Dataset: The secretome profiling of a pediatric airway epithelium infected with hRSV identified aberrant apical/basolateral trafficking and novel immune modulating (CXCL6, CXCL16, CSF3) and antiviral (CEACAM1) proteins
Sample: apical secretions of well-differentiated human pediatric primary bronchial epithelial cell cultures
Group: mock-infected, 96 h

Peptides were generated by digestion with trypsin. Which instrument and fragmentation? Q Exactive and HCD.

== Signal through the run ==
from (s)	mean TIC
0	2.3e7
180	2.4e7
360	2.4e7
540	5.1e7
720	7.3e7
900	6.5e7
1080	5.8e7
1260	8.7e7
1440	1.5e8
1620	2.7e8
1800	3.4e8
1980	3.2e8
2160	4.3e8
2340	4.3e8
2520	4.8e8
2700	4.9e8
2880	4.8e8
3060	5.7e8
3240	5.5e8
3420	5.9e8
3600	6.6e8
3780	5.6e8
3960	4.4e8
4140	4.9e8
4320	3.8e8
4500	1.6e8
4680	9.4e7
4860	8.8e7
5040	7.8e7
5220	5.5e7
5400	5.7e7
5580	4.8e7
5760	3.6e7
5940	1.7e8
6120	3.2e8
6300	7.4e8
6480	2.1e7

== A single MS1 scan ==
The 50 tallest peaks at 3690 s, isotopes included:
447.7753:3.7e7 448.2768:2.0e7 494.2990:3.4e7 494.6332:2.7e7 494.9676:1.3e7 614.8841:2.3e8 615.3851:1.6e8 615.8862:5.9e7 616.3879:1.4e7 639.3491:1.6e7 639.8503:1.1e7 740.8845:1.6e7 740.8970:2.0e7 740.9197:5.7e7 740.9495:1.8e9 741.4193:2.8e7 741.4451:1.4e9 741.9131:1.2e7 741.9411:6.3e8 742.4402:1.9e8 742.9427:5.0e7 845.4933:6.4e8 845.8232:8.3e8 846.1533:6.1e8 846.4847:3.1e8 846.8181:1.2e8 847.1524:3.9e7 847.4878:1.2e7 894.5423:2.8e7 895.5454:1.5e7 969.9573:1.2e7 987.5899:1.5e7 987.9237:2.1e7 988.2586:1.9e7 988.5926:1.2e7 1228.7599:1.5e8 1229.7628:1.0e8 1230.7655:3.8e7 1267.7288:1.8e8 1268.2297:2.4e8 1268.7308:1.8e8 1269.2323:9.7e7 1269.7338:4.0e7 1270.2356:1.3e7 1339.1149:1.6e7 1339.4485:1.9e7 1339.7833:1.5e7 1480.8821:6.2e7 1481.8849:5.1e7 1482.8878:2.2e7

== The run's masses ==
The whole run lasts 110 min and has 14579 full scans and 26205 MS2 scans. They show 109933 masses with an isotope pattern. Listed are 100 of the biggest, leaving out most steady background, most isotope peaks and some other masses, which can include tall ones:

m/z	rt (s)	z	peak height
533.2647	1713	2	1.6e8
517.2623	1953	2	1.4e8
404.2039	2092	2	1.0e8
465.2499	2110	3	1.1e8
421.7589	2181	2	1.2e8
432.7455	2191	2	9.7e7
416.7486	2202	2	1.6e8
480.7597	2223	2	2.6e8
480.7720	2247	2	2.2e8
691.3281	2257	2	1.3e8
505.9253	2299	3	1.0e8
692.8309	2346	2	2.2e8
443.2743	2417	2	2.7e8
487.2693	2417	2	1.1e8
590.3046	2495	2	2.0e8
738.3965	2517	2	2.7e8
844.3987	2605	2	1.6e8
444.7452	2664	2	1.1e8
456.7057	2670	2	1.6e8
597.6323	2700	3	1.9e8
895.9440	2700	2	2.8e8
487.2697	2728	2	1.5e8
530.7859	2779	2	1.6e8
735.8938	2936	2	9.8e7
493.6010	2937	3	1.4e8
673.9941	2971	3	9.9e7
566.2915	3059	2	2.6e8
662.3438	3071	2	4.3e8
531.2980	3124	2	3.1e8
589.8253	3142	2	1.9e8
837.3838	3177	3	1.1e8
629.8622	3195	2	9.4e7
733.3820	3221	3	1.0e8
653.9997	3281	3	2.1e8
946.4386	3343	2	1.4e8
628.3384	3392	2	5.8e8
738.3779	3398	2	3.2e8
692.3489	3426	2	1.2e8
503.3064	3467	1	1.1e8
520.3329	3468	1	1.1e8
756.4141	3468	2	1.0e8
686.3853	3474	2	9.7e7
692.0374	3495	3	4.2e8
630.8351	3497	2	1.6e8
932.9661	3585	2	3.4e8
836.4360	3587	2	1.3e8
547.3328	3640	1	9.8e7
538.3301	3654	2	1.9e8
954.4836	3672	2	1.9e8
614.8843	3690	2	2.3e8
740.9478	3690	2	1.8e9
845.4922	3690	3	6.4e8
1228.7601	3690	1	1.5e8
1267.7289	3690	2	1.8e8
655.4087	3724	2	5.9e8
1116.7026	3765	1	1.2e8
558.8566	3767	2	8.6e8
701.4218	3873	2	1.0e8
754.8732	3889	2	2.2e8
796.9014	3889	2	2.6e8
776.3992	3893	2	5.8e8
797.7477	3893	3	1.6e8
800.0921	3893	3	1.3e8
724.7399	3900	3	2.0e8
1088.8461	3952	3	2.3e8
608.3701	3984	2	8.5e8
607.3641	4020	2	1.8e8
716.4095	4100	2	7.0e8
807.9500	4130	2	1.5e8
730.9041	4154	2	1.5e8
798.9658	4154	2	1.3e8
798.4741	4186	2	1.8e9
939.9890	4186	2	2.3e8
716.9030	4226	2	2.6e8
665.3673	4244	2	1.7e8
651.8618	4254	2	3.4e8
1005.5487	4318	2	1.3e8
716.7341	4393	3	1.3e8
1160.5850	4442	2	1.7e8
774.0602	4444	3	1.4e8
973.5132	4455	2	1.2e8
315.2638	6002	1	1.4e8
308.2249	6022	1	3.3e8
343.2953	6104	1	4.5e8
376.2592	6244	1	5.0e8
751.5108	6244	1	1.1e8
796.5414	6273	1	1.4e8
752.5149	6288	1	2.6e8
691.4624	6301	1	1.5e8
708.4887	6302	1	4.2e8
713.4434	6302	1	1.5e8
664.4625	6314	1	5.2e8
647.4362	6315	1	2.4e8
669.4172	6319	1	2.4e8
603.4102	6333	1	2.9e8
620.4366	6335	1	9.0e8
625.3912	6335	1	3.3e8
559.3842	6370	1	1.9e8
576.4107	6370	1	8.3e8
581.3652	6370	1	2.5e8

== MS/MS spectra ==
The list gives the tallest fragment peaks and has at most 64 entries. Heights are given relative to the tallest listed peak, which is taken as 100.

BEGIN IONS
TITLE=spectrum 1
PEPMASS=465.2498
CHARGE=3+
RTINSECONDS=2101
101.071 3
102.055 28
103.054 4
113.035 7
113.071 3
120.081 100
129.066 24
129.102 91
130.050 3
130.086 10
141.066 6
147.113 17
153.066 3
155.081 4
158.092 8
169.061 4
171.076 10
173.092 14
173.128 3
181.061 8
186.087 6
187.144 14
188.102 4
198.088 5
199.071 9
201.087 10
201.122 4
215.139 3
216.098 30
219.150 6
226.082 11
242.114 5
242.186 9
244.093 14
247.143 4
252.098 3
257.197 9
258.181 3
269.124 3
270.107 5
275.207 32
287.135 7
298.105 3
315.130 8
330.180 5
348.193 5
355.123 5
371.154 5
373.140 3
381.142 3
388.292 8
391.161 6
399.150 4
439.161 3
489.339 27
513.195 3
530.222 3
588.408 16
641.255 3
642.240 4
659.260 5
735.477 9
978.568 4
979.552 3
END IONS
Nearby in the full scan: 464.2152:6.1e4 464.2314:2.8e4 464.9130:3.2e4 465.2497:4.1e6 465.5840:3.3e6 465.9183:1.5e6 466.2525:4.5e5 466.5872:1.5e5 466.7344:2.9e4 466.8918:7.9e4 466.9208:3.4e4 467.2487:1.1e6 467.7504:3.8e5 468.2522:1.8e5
Labelled peaks: 102.055 = imm E; 120.081 = imm F; 129.102 = y1-H2O; 130.086 = y1-NH3; 147.113 = y1; 158.092 = internal NA-CO; 173.092 = internal AE-CO; 173.128 = internal VT-CO; 186.087 = internal NA; 187.144 = internal TI-CO; 188.102 = a2; 198.088 = b2-H2O; 199.071 = b2-NH3; 201.087 = internal AE; 201.122 = internal VT; 215.139 = internal TI; 216.098 = b2; 219.150 = internal FV-CO; 226.082 = internal EN-H2O; 242.186 = internal IK; 244.093 = internal EN; 247.143 = internal FV; 257.197 = y2-H2O; 258.181 = y2-NH3; 269.124 = b3-H2O; 270.107 = b3-NH3; 275.207 = y2; 287.135 = b3; 315.130 = internal NAE; 330.180 = internal FVT-H2O; 348.193 = internal FVT; 388.292 = y3; 391.161 = internal NEF; 399.150 = b4-NH3; 489.339 = y4; 513.195 = b5-NH3; 530.222 = b5; 588.408 = y5; 641.255 = b6-H2O; 642.240 = b6-NH3; 659.260 = b6; 735.477 = y6; 978.568 = y8
Match: TNAENEFVTIKK, near certain, 99%
Source protein: Keratin, type II cytoskeletal 1 (KRT1, P04264) (or a close relative), a common contaminant

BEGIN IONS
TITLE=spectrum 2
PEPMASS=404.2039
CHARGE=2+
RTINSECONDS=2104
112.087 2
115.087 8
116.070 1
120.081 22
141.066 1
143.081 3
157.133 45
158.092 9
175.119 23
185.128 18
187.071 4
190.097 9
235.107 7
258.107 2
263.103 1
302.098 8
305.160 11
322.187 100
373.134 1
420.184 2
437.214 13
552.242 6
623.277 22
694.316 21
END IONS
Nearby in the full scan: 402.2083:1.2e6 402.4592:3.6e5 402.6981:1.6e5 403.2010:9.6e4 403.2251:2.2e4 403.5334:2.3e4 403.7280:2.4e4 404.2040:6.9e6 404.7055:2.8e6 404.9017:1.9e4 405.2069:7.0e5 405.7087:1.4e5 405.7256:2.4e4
Labelled peaks: 112.087 = imm R-NH3; 115.087 = internal AA-CO; 120.081 = imm F; 143.081 = internal AA; 157.133 = a2; 158.092 = y1-NH3; 175.119 = y1; 185.128 = b2; 187.071 = internal AD; 235.107 = internal DF-CO; 258.107 = internal AAD; 263.103 = internal DF; 302.098 = internal ADD; 305.160 = y2-NH3; 322.187 = y2; 373.134 = internal AADD; 420.184 = y3-NH3; 437.214 = y3; 552.242 = y4; 623.277 = y5; 694.316 = y6
Match: LAADDFR, near certain, 99%
Source protein: Keratin, type I cytoskeletal 10 (KRT10, P13645) (or a close relative), a common contaminant

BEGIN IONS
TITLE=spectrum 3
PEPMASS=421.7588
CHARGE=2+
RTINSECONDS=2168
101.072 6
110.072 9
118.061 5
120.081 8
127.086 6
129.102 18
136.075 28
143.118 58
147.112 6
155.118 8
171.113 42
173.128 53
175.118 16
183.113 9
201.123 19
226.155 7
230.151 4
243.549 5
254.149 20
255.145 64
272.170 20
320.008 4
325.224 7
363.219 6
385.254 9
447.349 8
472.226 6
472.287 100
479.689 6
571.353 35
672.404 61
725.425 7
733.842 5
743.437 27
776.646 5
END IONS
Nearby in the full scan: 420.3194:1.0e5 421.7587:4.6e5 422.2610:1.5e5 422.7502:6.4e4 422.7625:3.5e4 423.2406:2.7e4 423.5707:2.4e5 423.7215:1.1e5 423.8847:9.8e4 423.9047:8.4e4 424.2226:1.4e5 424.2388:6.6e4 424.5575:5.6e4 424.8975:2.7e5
Labelled peaks: 143.118 = a2; 171.113 = b2; 173.128 = internal TV-CO; 175.118 = y1; 183.113 = internal TV-H2O; 201.123 = internal TV; 254.149 = b3-H2O; 255.145 = y2-NH3; 272.170 = y2; 363.219 = y7-H2O(2+); 385.254 = y3; 472.287 = y4; 571.353 = b6; 672.404 = y6; 725.425 = y7-H2O; 743.437 = y7
Match: VATVSLPR, near certain, 99%
Source protein: Trypsin (P00761, Sus scrofa), a common contaminant

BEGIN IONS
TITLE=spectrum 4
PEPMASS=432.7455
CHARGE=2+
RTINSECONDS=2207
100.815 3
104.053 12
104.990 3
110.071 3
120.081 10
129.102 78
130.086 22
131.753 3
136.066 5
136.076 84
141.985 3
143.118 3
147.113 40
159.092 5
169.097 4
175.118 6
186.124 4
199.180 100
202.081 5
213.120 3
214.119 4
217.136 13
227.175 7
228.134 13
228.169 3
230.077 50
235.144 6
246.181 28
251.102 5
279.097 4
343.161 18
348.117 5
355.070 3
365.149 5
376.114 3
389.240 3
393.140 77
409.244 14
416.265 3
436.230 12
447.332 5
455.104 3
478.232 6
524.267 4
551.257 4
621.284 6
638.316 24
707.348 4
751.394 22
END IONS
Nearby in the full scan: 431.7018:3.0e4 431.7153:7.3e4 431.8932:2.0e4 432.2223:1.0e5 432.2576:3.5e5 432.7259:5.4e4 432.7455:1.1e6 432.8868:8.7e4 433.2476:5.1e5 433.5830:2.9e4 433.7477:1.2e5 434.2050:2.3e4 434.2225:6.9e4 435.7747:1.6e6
Labelled peaks: 129.102 = y1-H2O; 130.086 = y1-NH3; 136.076 = imm Y; 147.113 = y1; 199.180 = a2; 202.081 = internal ND-CO; 227.175 = b2; 228.134 = internal IN; 228.169 = y2-H2O; 230.077 = internal ND; 246.181 = y2; 251.102 = internal DY-CO; 279.097 = internal DY; 343.161 = internal IND; 393.140 = internal NDY; 409.244 = y3; 524.267 = y4; 621.284 = y5-NH3; 638.316 = y5; 751.394 = y6
Match: LINDYVK, near certain, 99%
Source protein: Alpha-1-antichymotrypsin (SERPINA3, P01011)

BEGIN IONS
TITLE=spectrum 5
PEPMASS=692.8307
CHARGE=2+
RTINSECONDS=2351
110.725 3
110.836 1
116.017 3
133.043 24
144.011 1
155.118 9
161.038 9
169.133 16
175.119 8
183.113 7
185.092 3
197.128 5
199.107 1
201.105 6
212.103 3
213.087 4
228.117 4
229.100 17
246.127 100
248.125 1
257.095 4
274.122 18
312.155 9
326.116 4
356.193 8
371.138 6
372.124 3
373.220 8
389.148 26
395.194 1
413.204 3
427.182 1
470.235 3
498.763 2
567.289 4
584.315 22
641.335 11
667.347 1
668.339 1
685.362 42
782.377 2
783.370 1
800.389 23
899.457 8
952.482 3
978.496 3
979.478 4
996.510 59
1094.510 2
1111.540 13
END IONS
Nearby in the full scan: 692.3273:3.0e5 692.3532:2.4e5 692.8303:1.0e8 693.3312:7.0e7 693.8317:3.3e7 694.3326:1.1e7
Labelled peaks: 133.043 = a1; 169.133 = internal PV-CO; 175.119 = y1; 185.092 = internal DP-CO; 197.128 = internal PV; 199.107 = internal TP; 212.103 = internal PN; 213.087 = internal DP; 246.127 = a2; 274.122 = b2; 312.155 = internal DPV; 356.193 = y3-NH3; 371.138 = b3-H2O; 373.220 = y3; 389.148 = b3; 413.204 = internal PVDT; 427.182 = internal DPVD; 470.235 = y4-NH3; 498.763 = y9(2+); 567.289 = y5-NH3; 584.315 = y5; 667.347 = y6-H2O; 668.339 = y6-NH3; 685.362 = y6; 782.377 = y7-H2O; 783.370 = y7-NH3; 800.389 = y7; 899.457 = y8; 978.496 = y9-H2O; 979.478 = y9-NH3; 996.510 = y9; 1094.510 = y10-NH3; 1111.540 = y10
Match: C[Carbamidomethyl]LDPVDTPNPTR, near certain, 99%
Source protein: Antileukoproteinase (SLPI, P03973)

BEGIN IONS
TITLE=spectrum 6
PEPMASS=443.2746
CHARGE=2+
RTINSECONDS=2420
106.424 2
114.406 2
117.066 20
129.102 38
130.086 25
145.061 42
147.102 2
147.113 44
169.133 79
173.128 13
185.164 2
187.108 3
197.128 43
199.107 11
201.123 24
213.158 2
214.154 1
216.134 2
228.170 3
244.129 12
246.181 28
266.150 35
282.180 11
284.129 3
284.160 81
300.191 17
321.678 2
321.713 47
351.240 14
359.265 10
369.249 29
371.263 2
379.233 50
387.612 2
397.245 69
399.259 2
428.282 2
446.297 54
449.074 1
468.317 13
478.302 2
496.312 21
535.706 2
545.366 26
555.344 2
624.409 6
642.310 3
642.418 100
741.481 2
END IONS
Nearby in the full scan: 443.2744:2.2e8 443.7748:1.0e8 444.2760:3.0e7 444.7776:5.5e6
Labelled peaks: 117.066 = a2; 129.102 = y1-H2O; 130.086 = y1-NH3; 145.061 = b2; 147.113 = y1; 169.133 = internal VP-CO; 173.128 = internal SL-CO; 185.164 = internal LV-CO; 187.108 = internal VS; 197.128 = internal VP; 201.123 = internal SL; 213.158 = internal LV; 216.134 = a3; 228.170 = y2-H2O; 244.129 = b3; 246.181 = y2; 266.150 = internal PVS-H2O; 282.180 = internal VSL-H2O; 284.160 = internal PVS; 300.191 = internal VSL; 321.713 = y6(2+); 359.265 = y3; 397.245 = internal PVSL; 399.259 = internal VSLV; 428.282 = y4-H2O; 446.297 = y4; 496.312 = internal PVSLV; 545.366 = y5; 624.409 = y6-H2O; 642.418 = y6; 741.481 = y7
Match: SGVPVSLVK, near certain, 99%
Source protein: BPI fold-containing family B member 1 (BPIFB1, Q8TDL5)

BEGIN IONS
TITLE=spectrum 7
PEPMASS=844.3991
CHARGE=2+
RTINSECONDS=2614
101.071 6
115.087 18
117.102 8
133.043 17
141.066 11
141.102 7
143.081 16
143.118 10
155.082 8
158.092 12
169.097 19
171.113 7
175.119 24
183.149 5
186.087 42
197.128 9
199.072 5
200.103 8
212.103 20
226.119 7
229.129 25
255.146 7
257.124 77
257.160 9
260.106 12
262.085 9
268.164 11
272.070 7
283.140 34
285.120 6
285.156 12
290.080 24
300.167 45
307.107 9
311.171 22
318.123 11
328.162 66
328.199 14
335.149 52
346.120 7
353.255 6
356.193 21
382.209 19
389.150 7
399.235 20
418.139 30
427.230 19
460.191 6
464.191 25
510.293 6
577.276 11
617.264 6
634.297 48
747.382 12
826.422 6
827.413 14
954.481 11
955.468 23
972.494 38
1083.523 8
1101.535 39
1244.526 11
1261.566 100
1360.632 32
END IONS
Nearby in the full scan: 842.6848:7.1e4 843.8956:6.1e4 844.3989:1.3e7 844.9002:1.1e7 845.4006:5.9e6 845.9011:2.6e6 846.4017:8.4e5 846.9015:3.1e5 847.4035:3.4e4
Labelled peaks: 101.071 = imm Q; 115.087 = a2; 133.043 = imm C(cam); 143.081 = b2; 143.118 = internal AV-CO; 158.092 = y1-NH3; 171.113 = internal AV; 175.119 = y1; 186.087 = internal AGG; 200.103 = b3; 226.119 = internal QP; 229.129 = a4; 257.124 = b4; 260.106 = internal VC[Carbamidomethyl]; 262.085 = internal C[Carbamidomethyl]E-CO; 268.164 = internal PLG; 272.070 = internal C[Carbamidomethyl]E-H2O; 285.156 = internal GGAV; 290.080 = internal C[Carbamidomethyl]E; 300.167 = a5; 318.123 = y2-NH3; 328.162 = b5; 335.149 = y2; 389.150 = internal VC[Carbamidomethyl]E; 399.235 = a6; 418.139 = internal C[Carbamidomethyl]EQ; 427.230 = b6; 464.191 = y3; 510.293 = internal PLGLE; 577.276 = y4; 634.297 = y5; 747.382 = y6; 826.422 = y7-H2O; 827.413 = y7-NH3; 954.481 = y8-H2O; 955.468 = y8-NH3; 972.494 = y8; 1083.523 = y9-H2O; 1101.535 = y9; 1261.566 = y10; 1360.632 = y11
Match: AAGGAVC[Carbamidomethyl]EQPLGLEC[Carbamidomethyl]R, near certain, 99%
Source protein: Mucin-5B (MUC5B, Q9HC84)

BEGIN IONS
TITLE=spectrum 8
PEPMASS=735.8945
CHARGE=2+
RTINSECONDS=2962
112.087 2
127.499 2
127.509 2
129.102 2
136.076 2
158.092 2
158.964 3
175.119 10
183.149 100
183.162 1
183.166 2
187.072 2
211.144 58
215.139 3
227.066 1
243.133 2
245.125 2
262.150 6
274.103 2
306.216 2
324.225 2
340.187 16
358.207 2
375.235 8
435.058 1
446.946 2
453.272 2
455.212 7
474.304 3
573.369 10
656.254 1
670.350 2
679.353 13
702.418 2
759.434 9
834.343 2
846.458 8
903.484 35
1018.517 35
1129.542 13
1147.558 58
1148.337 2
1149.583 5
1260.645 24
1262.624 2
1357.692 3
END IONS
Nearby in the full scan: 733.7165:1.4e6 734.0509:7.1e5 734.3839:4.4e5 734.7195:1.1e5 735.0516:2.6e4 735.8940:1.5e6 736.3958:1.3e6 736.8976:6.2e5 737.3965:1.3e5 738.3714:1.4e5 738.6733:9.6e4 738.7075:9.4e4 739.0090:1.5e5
Labelled peaks: 112.087 = imm R-NH3; 158.092 = y1-NH3; 175.119 = y1; 183.149 = a2; 187.072 = internal GE; 211.144 = b2; 215.139 = internal IE-CO; 243.133 = internal IE; 245.125 = y2-NH3; 262.150 = y2; 274.103 = internal SGE; 306.216 = b3-H2O; 324.225 = b3; 340.187 = internal PIE; 358.207 = y3-NH3; 375.235 = y3; 453.272 = b4; 455.212 = internal PIED; 474.304 = y4; 573.369 = y5; 670.350 = y13-H2O(2+); 679.353 = y13(2+); 702.418 = y6; 759.434 = y7; 846.458 = y8; 903.484 = y9; 1018.517 = y10; 1129.542 = y11-H2O; 1147.558 = y11; 1260.645 = y12; 1357.692 = y13
Match: IPIEDGSGEVVLSR, near certain, 99%
Source protein: Complement C3 (C3, P01024)

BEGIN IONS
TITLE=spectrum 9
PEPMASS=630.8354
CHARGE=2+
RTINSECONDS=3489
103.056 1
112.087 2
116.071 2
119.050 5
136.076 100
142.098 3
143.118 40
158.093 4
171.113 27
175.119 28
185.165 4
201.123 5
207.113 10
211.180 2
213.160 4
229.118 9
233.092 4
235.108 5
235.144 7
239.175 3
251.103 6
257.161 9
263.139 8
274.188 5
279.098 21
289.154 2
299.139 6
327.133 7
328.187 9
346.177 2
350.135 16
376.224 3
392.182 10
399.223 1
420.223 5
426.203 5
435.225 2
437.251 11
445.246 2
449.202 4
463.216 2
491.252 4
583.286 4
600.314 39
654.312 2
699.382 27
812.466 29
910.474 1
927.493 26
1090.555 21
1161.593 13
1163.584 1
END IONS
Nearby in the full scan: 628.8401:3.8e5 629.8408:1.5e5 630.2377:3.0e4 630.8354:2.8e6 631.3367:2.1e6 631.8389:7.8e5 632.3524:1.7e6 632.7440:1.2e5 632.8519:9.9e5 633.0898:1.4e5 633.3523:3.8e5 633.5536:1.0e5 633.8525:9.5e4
Labelled peaks: 112.087 = imm R-NH3; 136.076 = imm Y; 143.118 = a2; 158.093 = y1-NH3; 171.113 = b2; 175.119 = y1; 185.165 = internal LV-CO; 201.123 = internal DL-CO; 207.113 = internal AY-CO; 213.160 = internal LV; 229.118 = internal DL; 235.108 = internal AY; 235.144 = internal VY-CO; 251.103 = internal YD-CO; 257.161 = y2-NH3; 263.139 = internal VY; 274.188 = y2; 279.098 = internal YD; 299.139 = internal YY-CO; 327.133 = internal YY; 328.187 = internal DLV; 350.135 = internal AYD; 376.224 = internal LVY; 392.182 = internal YDL; 420.223 = y3-NH3; 426.203 = internal VYY; 437.251 = y3; 449.202 = b4; 463.216 = internal AYDL; 491.252 = internal YDLV; 583.286 = y4-NH3; 600.314 = y4; 699.382 = y5; 812.466 = y6; 910.474 = y7-NH3; 927.493 = y7; 1090.555 = y8; 1161.593 = y9
Match: VAYDLVYYVR, near certain, 99%
Source protein: IgGFc-binding protein (FCGBP, Q9Y6R7)

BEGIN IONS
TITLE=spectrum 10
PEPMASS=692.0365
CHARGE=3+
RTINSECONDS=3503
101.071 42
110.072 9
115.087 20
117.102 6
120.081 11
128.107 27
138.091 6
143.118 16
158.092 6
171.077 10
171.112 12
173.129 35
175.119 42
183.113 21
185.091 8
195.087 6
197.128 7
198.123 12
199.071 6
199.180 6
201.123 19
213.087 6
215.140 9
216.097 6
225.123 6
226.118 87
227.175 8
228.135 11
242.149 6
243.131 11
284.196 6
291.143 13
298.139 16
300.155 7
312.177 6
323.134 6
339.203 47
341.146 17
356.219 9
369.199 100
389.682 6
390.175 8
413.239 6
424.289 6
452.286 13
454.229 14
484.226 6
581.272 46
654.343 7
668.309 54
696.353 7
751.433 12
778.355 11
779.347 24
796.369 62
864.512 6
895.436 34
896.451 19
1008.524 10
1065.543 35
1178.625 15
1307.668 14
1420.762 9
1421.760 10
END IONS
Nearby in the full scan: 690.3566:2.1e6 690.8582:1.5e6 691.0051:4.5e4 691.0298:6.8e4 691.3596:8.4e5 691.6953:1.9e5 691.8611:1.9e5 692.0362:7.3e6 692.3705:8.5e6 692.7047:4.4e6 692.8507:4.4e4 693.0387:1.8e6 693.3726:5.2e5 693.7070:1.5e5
Labelled peaks: 101.071 = imm Q; 110.072 = imm H; 143.118 = internal LG-CO; 158.092 = y1-NH3; 171.112 = internal LG; 173.129 = a2; 175.119 = y1; 183.113 = b2-H2O; 185.091 = internal SP; 195.087 = internal GH; 198.123 = internal PQ-CO; 199.180 = internal LL-CO; 201.123 = b2; 213.087 = internal DP; 215.140 = internal LE-CO; 216.097 = internal QS; 225.123 = internal LE-H2O; 226.118 = internal PQ; 227.175 = internal LL; 228.135 = internal VQ; 242.149 = internal QL; 243.131 = internal LE; 284.196 = internal LGL; 291.143 = y5(2+); 298.139 = b3-H2O; 300.155 = internal ELG; 312.177 = y2; 339.203 = internal PQL; 341.146 = internal DPQ; 356.219 = internal LLE; 369.199 = y3; 389.682 = y7-H2O(2+); 390.175 = y7-NH3(2+); 413.239 = internal LELG; 452.286 = internal PQLL; 454.229 = internal DPQL; 484.226 = y4; 654.343 = b6; 668.309 = y6; 778.355 = y7-H2O; 779.347 = y7-NH3; 796.369 = y7; 895.436 = y8; 1008.524 = y9; 1065.543 = y10; 1178.625 = y11; 1307.668 = y12; 1420.762 = y13; 1421.760 = y13 13C
Match: VTDPQLLELGLVQSPDGHR, near certain, 99%
Source protein: BPI fold-containing family A member 1 (BPIFA1, Q9NP55)

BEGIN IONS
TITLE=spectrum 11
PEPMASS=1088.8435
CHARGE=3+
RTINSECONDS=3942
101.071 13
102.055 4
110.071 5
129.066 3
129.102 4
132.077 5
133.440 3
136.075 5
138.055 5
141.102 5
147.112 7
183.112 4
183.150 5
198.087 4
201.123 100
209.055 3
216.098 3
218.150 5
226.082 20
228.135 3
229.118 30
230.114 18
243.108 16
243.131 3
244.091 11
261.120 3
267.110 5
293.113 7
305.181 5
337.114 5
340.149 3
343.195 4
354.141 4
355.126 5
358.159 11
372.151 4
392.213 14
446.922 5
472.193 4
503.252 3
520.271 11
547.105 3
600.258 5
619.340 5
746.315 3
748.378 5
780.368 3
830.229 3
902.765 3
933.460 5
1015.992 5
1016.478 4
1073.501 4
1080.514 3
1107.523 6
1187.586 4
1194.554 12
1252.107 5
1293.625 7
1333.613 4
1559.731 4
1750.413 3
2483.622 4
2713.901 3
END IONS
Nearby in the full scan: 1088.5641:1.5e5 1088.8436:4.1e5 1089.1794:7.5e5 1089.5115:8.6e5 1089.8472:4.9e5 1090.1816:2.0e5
Labelled peaks: 101.071 = imm Q; 102.055 = imm E; 110.071 = imm H; 129.102 = y1-H2O; 136.075 = imm Y; 147.112 = y1; 198.087 = internal QS-H2O; 201.123 = a2; 216.098 = internal QS; 218.150 = y2; 226.082 = internal EN-H2O; 228.135 = internal VQ; 229.118 = b2; 230.114 = internal TQ; 243.108 = internal NQ; 243.131 = internal IE; 244.091 = internal EN; 267.110 = internal EH; 293.113 = internal YE; 305.181 = y3; 340.149 = b3-H2O; 343.195 = internal TQI; 354.141 = internal ENQ-H2O; 358.159 = b3; 372.151 = internal ENQ; 392.213 = y4; 520.271 = y5; 600.258 = b5; 619.340 = y6; 748.378 = y7; 780.368 = y15(2+); 933.460 = y9; 1015.992 = y19(2+); 1107.523 = y11; 1194.554 = y12; 1293.625 = y13; 1559.731 = y15
Match: DIENQYETQITQIEHEVSSSGQEVQSSAK, near certain, 99%
Source protein: Keratin, type I cytoskeletal 9 (KRT9, P35527) (or a close relative), a common contaminant

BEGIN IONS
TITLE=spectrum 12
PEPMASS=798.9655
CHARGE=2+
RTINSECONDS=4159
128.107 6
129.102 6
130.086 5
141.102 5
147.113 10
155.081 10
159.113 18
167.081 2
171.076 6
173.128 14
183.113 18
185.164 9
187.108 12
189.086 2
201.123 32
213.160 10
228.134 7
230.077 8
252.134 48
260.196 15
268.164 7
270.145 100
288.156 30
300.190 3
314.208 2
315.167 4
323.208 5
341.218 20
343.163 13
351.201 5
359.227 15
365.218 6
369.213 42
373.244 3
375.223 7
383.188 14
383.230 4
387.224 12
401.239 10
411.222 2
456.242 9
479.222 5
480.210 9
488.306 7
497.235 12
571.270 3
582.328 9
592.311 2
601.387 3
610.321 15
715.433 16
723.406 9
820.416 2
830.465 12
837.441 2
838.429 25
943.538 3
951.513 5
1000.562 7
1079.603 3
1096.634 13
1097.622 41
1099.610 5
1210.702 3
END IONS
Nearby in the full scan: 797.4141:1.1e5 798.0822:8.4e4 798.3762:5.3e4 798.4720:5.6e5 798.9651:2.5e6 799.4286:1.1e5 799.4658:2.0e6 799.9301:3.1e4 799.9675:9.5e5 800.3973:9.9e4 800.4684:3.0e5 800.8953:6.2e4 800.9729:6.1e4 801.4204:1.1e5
Labelled peaks: 129.102 = y1-H2O; 130.086 = y1-NH3; 147.113 = y1; 173.128 = a2; 183.113 = b2-H2O; 201.123 = b2; 260.196 = y2; 270.145 = b3-H2O; 288.156 = b3; 300.190 = internal SLV; 341.218 = internal VIQ; 373.244 = a4; 383.230 = b4-H2O; 401.239 = b4; 1079.603 = y9-H2O; 1097.622 = y9
Match: LSSLVIQMAHKEIK, near certain, 98%
Source protein: A-kinase anchor protein 4 (AKAP4, Q5JQC9)
Likely interfering peptide: VTSVIPGLNNIIDIK, 2+, precursor 798.47. Ions: 375.223 = y3; 387.224 = b4; 488.306 = y4; 715.433 = y6; 1096.634 = y10

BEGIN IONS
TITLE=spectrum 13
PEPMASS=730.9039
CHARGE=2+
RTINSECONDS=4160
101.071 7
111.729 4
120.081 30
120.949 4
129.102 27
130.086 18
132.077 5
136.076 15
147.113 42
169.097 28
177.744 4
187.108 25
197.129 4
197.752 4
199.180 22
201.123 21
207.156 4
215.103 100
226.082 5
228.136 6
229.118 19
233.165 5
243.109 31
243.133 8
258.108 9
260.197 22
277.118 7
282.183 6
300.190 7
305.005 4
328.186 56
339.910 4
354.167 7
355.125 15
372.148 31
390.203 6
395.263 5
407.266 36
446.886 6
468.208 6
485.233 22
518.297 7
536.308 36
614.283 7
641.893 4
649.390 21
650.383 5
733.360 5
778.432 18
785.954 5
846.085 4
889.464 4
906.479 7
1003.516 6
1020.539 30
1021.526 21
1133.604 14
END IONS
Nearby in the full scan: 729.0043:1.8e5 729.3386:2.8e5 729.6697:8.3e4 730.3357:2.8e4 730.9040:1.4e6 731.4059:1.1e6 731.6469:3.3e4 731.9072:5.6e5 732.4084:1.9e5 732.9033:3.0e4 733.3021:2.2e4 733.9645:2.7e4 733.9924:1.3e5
Labelled peaks: 101.071 = imm Q; 120.081 = imm F; 129.102 = y1-H2O; 130.086 = y1-NH3; 147.113 = y1; 187.108 = a2; 201.123 = internal DL-CO; 215.103 = b2; 228.136 = internal LN; 229.118 = internal DL; 243.109 = internal NQ; 243.133 = internal EI; 258.108 = internal QE; 260.197 = y2; 277.118 = internal EF; 300.190 = a3; 328.186 = b3; 372.148 = internal NQE; 390.203 = internal IEF; 407.266 = y3; 485.233 = internal LNQE; 518.297 = y4-H2O; 536.308 = y4; 649.390 = y5; 778.432 = y6; 889.464 = y7-NH3; 1003.516 = y8-NH3; 1020.539 = y8; 1133.604 = y9
Match: VDLLNQEIEFLK, near certain, 99%
Source protein: Keratin, type II cytoskeletal 2 epidermal (KRT2, P35908) (or a close relative), a common contaminant

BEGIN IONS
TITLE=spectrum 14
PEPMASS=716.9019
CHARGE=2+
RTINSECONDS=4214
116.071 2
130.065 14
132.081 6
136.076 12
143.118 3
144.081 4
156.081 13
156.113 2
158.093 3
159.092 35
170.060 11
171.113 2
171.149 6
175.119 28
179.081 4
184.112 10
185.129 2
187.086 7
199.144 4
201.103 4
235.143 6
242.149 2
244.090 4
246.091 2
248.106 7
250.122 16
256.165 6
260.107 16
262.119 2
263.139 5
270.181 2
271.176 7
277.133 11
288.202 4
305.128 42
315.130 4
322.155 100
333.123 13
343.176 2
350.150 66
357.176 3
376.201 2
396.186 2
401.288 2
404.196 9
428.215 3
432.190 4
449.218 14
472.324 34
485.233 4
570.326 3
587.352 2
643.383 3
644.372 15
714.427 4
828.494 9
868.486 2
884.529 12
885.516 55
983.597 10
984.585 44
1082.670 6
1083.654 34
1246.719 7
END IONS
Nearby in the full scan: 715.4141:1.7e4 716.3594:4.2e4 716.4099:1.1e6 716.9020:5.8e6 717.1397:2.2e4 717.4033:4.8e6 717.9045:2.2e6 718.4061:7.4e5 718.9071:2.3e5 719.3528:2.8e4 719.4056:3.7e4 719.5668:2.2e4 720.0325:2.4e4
Labelled peaks: 136.076 = imm Y; 143.118 = internal GL-CO; 158.093 = y1-NH3; 159.092 = imm W; 171.113 = internal GL; 171.149 = internal VV-CO; 175.119 = y1; 185.129 = internal LA; 199.144 = internal VV; 235.143 = internal YV-CO; 242.149 = internal GLA; 256.165 = internal VVG; 263.139 = internal YV; 270.181 = internal VGL; 271.176 = y2-NH3; 288.202 = y2; 315.130 = internal AGN[Deamidated]A; 322.155 = a2; 350.150 = b2; 357.176 = internal LAGN[Deamidated]; 401.288 = y3; 449.218 = b3; 472.324 = y4; 570.326 = y5-NH3; 587.352 = y5; 644.372 = y6; 828.494 = y8; 868.486 = y9-NH3; 885.516 = y9; 984.585 = y10; 1083.654 = y11; 1246.719 = y12
Match: WYVVGLAGN[Deamidated]AILR, near certain, 99%
Source protein: Neutrophil gelatinase-associated lipocalin (LCN2, P80188)

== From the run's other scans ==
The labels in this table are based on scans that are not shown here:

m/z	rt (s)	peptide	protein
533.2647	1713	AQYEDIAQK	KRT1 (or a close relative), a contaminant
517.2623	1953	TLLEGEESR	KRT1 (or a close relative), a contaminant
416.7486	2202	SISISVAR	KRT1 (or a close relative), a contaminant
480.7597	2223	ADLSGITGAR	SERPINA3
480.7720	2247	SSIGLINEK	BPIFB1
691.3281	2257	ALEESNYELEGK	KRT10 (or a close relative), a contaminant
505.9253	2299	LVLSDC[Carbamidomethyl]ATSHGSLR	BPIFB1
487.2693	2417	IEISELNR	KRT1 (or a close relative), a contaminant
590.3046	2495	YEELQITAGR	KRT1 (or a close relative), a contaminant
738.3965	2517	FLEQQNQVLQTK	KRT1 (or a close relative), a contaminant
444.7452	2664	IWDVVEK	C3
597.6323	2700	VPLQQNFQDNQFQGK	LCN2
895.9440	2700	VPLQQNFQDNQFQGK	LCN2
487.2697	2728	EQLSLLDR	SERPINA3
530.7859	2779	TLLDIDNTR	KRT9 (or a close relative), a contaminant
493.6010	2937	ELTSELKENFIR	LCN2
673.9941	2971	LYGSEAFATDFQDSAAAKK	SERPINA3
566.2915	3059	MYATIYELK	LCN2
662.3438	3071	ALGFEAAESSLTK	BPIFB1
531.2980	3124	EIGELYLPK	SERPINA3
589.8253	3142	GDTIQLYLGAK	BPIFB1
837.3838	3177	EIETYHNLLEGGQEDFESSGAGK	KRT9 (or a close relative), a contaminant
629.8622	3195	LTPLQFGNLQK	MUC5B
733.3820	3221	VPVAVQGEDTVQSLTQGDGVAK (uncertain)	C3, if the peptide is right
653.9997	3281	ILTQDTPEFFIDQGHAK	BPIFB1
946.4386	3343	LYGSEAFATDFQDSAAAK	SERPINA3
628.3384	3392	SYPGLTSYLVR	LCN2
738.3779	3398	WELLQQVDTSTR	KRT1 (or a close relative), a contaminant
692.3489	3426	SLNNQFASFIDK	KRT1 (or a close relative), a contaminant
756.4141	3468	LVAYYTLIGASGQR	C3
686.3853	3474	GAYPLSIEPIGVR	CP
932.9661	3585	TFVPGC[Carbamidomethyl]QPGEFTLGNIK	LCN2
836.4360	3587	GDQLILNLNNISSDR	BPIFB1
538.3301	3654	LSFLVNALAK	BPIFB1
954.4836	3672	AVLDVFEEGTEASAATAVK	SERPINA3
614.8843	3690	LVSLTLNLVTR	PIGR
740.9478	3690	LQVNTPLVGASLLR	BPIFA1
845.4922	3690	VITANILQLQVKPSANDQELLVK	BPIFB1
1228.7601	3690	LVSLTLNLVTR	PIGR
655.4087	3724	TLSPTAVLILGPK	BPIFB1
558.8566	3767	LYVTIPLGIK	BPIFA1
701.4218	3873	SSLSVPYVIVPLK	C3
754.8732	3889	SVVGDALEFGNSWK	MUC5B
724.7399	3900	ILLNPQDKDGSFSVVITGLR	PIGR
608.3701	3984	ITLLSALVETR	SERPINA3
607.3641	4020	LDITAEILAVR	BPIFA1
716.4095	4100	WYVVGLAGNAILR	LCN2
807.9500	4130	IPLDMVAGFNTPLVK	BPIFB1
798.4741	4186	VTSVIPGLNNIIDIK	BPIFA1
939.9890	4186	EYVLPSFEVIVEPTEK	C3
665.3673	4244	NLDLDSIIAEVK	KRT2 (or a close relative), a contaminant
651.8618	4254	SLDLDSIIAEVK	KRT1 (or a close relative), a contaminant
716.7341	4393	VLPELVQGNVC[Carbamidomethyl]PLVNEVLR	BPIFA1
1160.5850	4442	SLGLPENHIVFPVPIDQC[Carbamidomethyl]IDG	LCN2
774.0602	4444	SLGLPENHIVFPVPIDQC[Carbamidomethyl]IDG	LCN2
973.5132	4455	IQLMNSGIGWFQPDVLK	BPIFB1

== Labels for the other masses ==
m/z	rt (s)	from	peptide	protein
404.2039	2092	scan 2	LAADDFR	KRT10 (or a close relative), a contaminant
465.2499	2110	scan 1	TNAENEFVTIKK	KRT1 (or a close relative), a contaminant
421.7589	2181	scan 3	VATVSLPR	Trypsin (P00761) of Sus scrofa, a contaminant
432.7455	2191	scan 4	LINDYVK	SERPINA3
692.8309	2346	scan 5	C[Carbamidomethyl]LDPVDTPNPTR	SLPI
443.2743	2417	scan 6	SGVPVSLVK	BPIFB1
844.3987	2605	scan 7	AAGGAVC[Carbamidomethyl]EQPLGLEC[Carbamidomethyl]R	MUC5B
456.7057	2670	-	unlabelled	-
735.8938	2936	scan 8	IPIEDGSGEVVLSR	C3
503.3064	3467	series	likely a PEG-type polymer or detergent, in a series 44.026 Da apart in neutral mass	-
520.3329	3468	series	likely a PEG-type polymer or detergent, in a series 44.026 Da apart in neutral mass	-
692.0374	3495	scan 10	VTDPQLLELGLVQSPDGHR	BPIFA1
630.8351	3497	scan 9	VAYDLVYYVR	FCGBP
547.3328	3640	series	likely a PEG-type polymer or detergent, in a series 44.026 Da apart in neutral mass	-
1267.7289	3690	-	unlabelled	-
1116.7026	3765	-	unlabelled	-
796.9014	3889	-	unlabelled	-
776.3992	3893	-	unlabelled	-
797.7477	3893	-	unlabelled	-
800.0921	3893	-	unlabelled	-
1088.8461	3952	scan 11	DIENQYETQITQIEHEVSSSGQEVQSSAK	KRT9 (or a close relative), a contaminant
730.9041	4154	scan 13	VDLLNQEIEFLK	KRT2 (or a close relative), a contaminant
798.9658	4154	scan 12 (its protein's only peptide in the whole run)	LSSLVIQMAHKEIK	AKAP4 (rests on one peptide)
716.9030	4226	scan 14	WYVVGLAGN[Deamidated]AILR	LCN2
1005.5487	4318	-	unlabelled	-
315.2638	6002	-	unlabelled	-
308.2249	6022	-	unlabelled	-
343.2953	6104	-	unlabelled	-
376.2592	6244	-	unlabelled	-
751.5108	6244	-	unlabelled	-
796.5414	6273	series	likely a PEG-type polymer or detergent, in a series 44.026 Da apart in neutral mass	-
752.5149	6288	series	likely a PEG-type polymer or detergent, in a series 44.026 Da apart in neutral mass	-
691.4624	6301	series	likely a PEG-type polymer or detergent, in a series 44.026 Da apart in neutral mass	-
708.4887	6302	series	likely a PEG-type polymer or detergent, in a series 44.026 Da apart in neutral mass	-
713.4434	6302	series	likely a PEG-type polymer or detergent, in a series 44.026 Da apart in neutral mass	-
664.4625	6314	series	likely a PEG-type polymer or detergent, in a series 44.026 Da apart in neutral mass	-
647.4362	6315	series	likely a PEG-type polymer or detergent, in a series 44.026 Da apart in neutral mass	-
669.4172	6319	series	likely a PEG-type polymer or detergent, in a series 44.026 Da apart in neutral mass	-
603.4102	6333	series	likely a PEG-type polymer or detergent, in a series 44.026 Da apart in neutral mass	-
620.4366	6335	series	likely a PEG-type polymer or detergent, in a series 44.026 Da apart in neutral mass	-
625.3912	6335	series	likely a PEG-type polymer or detergent, in a series 44.026 Da apart in neutral mass	-
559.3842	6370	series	likely a PEG-type polymer or detergent, in a series 44.026 Da apart in neutral mass	-
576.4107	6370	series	likely a PEG-type polymer or detergent, in a series 44.026 Da apart in neutral mass	-
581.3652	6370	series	likely a PEG-type polymer or detergent, in a series 44.026 Da apart in neutral mass	-

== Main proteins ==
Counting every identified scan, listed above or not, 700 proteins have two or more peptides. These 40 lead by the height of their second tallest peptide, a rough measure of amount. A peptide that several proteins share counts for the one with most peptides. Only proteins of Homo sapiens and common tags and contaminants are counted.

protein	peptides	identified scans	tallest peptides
BPI fold-containing family A member 1 (BPIFA1, Q9NP55)	13	64	1.8e9 1.8e9 8.6e8
BPI fold-containing family B member 1 (BPIFB1, Q8TDL5)	53	330	6.4e8 5.9e8 4.3e8
Neutrophil gelatinase-associated lipocalin (LCN2, P80188)	35	205	7.0e8 5.8e8 3.4e8
Keratin, type II cytoskeletal 1 (KRT1, P04264), a common contaminant	77	250	3.4e8 3.2e8 2.7e8
Alpha-1-antichymotrypsin (SERPINA3, P01011)	43	161	8.5e8 3.1e8 2.6e8
Complement C3 (C3, P01024)	185	634	2.3e8 2.3e8 1.1e8
Polymeric immunoglobulin receptor (PIGR, P01833)	58	137	2.3e8 2.0e8 8.5e7
Mucin-5B (MUC5B, Q9HC84)	115	280	2.2e8 1.6e8 1.0e8
Keratin, type I cytoskeletal 9 (KRT9, P35527), a common contaminant	58	164	2.3e8 1.6e8 1.1e8
Keratin, type II cytoskeletal 2 epidermal (KRT2, P35908), a common contaminant	54	108	1.7e8 1.5e8 6.6e7
Keratin, type I cytoskeletal 10 (KRT10, P13645), a common contaminant	48	128	1.3e8 1.0e8 9.3e7
Retinoic acid receptor responder protein 1 (RARRES1, P49788)	15	44	1.3e8 9.3e7 8.4e7
Ceruloplasmin (CP, P00450)	58	134	9.7e7 6.5e7 5.7e7
Antileukoproteinase (SLPI, P03973)	13	28	2.2e8 6.1e7 9.8e6
IgGFc-binding protein (FCGBP, Q9Y6R7)	139	318	1.6e8 5.9e7 5.0e7
Actin, cytoplasmic 2 (ACTG1, P63261)	30	88	6.7e7 5.3e7 4.5e7
Complement factor B (CFB, P00751)	45	92	7.0e7 5.0e7 4.8e7
Histone H4 (H4C1, P62805)	9	20	5.3e7 4.3e7 2.9e7
Galectin-3-binding protein (LGALS3BP, Q08380)	25	50	7.6e7 3.7e7 1.9e7
Pigment epithelium-derived factor (SERPINF1, P36955)	23	41	3.4e7 3.3e7 2.6e7
Annexin A2 (ANXA2, P07355)	42	85	4.0e7 2.9e7 2.4e7
Cathepsin D (CTSD, P07339)	24	47	3.0e7 2.8e7 2.7e7
Histone H2B type 1-D (H2BC5, P58876) (or a close relative)	8	20	6.5e7 2.8e7 1.6e7
Keratin, type II cytoskeletal 5 (KRT5, P13647), a common contaminant	36	64	3.6e7 2.7e7 2.1e7
Ezrin (EZR, P15311)	40	63	5.1e7 2.6e7 1.7e7
Protein S100-A8 (S100A8, P05109)	7	11	3.5e7 2.6e7 9.8e6
L-lactate dehydrogenase A chain (LDHA, P00338)	19	35	3.0e7 2.5e7 2.2e7
Alpha-1-antitrypsin (SERPINA1, P01009)	25	48	3.0e7 2.4e7 1.1e7
Keratin, type I cytoskeletal 14 (KRT14, P02533), a common contaminant	32	56	3.5e7 2.3e7 1.3e7
Gelsolin (GSN, P06396)	34	64	2.8e7 2.2e7 1.8e7
Insulin-like growth factor-binding protein 3 (IGFBP3, P17936)	16	23	2.1e7 1.9e7 4.3e6
Serpin B3 (SERPINB3, P29508)	32	51	2.8e7 1.8e7 1.5e7
Histone H2A type 1-B/E (H2AC4, P04908) (or a close relative)	4	6	3.0e7 1.7e7 4.1e6
Alpha-enolase (ENO1, P06733)	34	52	2.4e7 1.6e7 1.4e7
Uteroglobin (SCGB1A1, P11684)	5	31	7.4e7 1.6e7 1.3e7
Histone H3.3 (H3-3A, P84243) (or a close relative)	7	9	3.8e7 1.6e7 1.3e7
Mucin-1 (MUC1, P15941)	9	19	3.9e7 1.5e7 1.4e7
Dermcidin (DCD, P81605), a common contaminant	7	15	3.2e7 1.5e7 1.5e7
Dipeptidyl peptidase 1 (CTSC, P53634)	20	41	1.4e7 1.3e7 8.4e6
Phosphoglycerate kinase 1 (PGK1, P00558)	27	33	1.7e7 1.3e7 7.0e6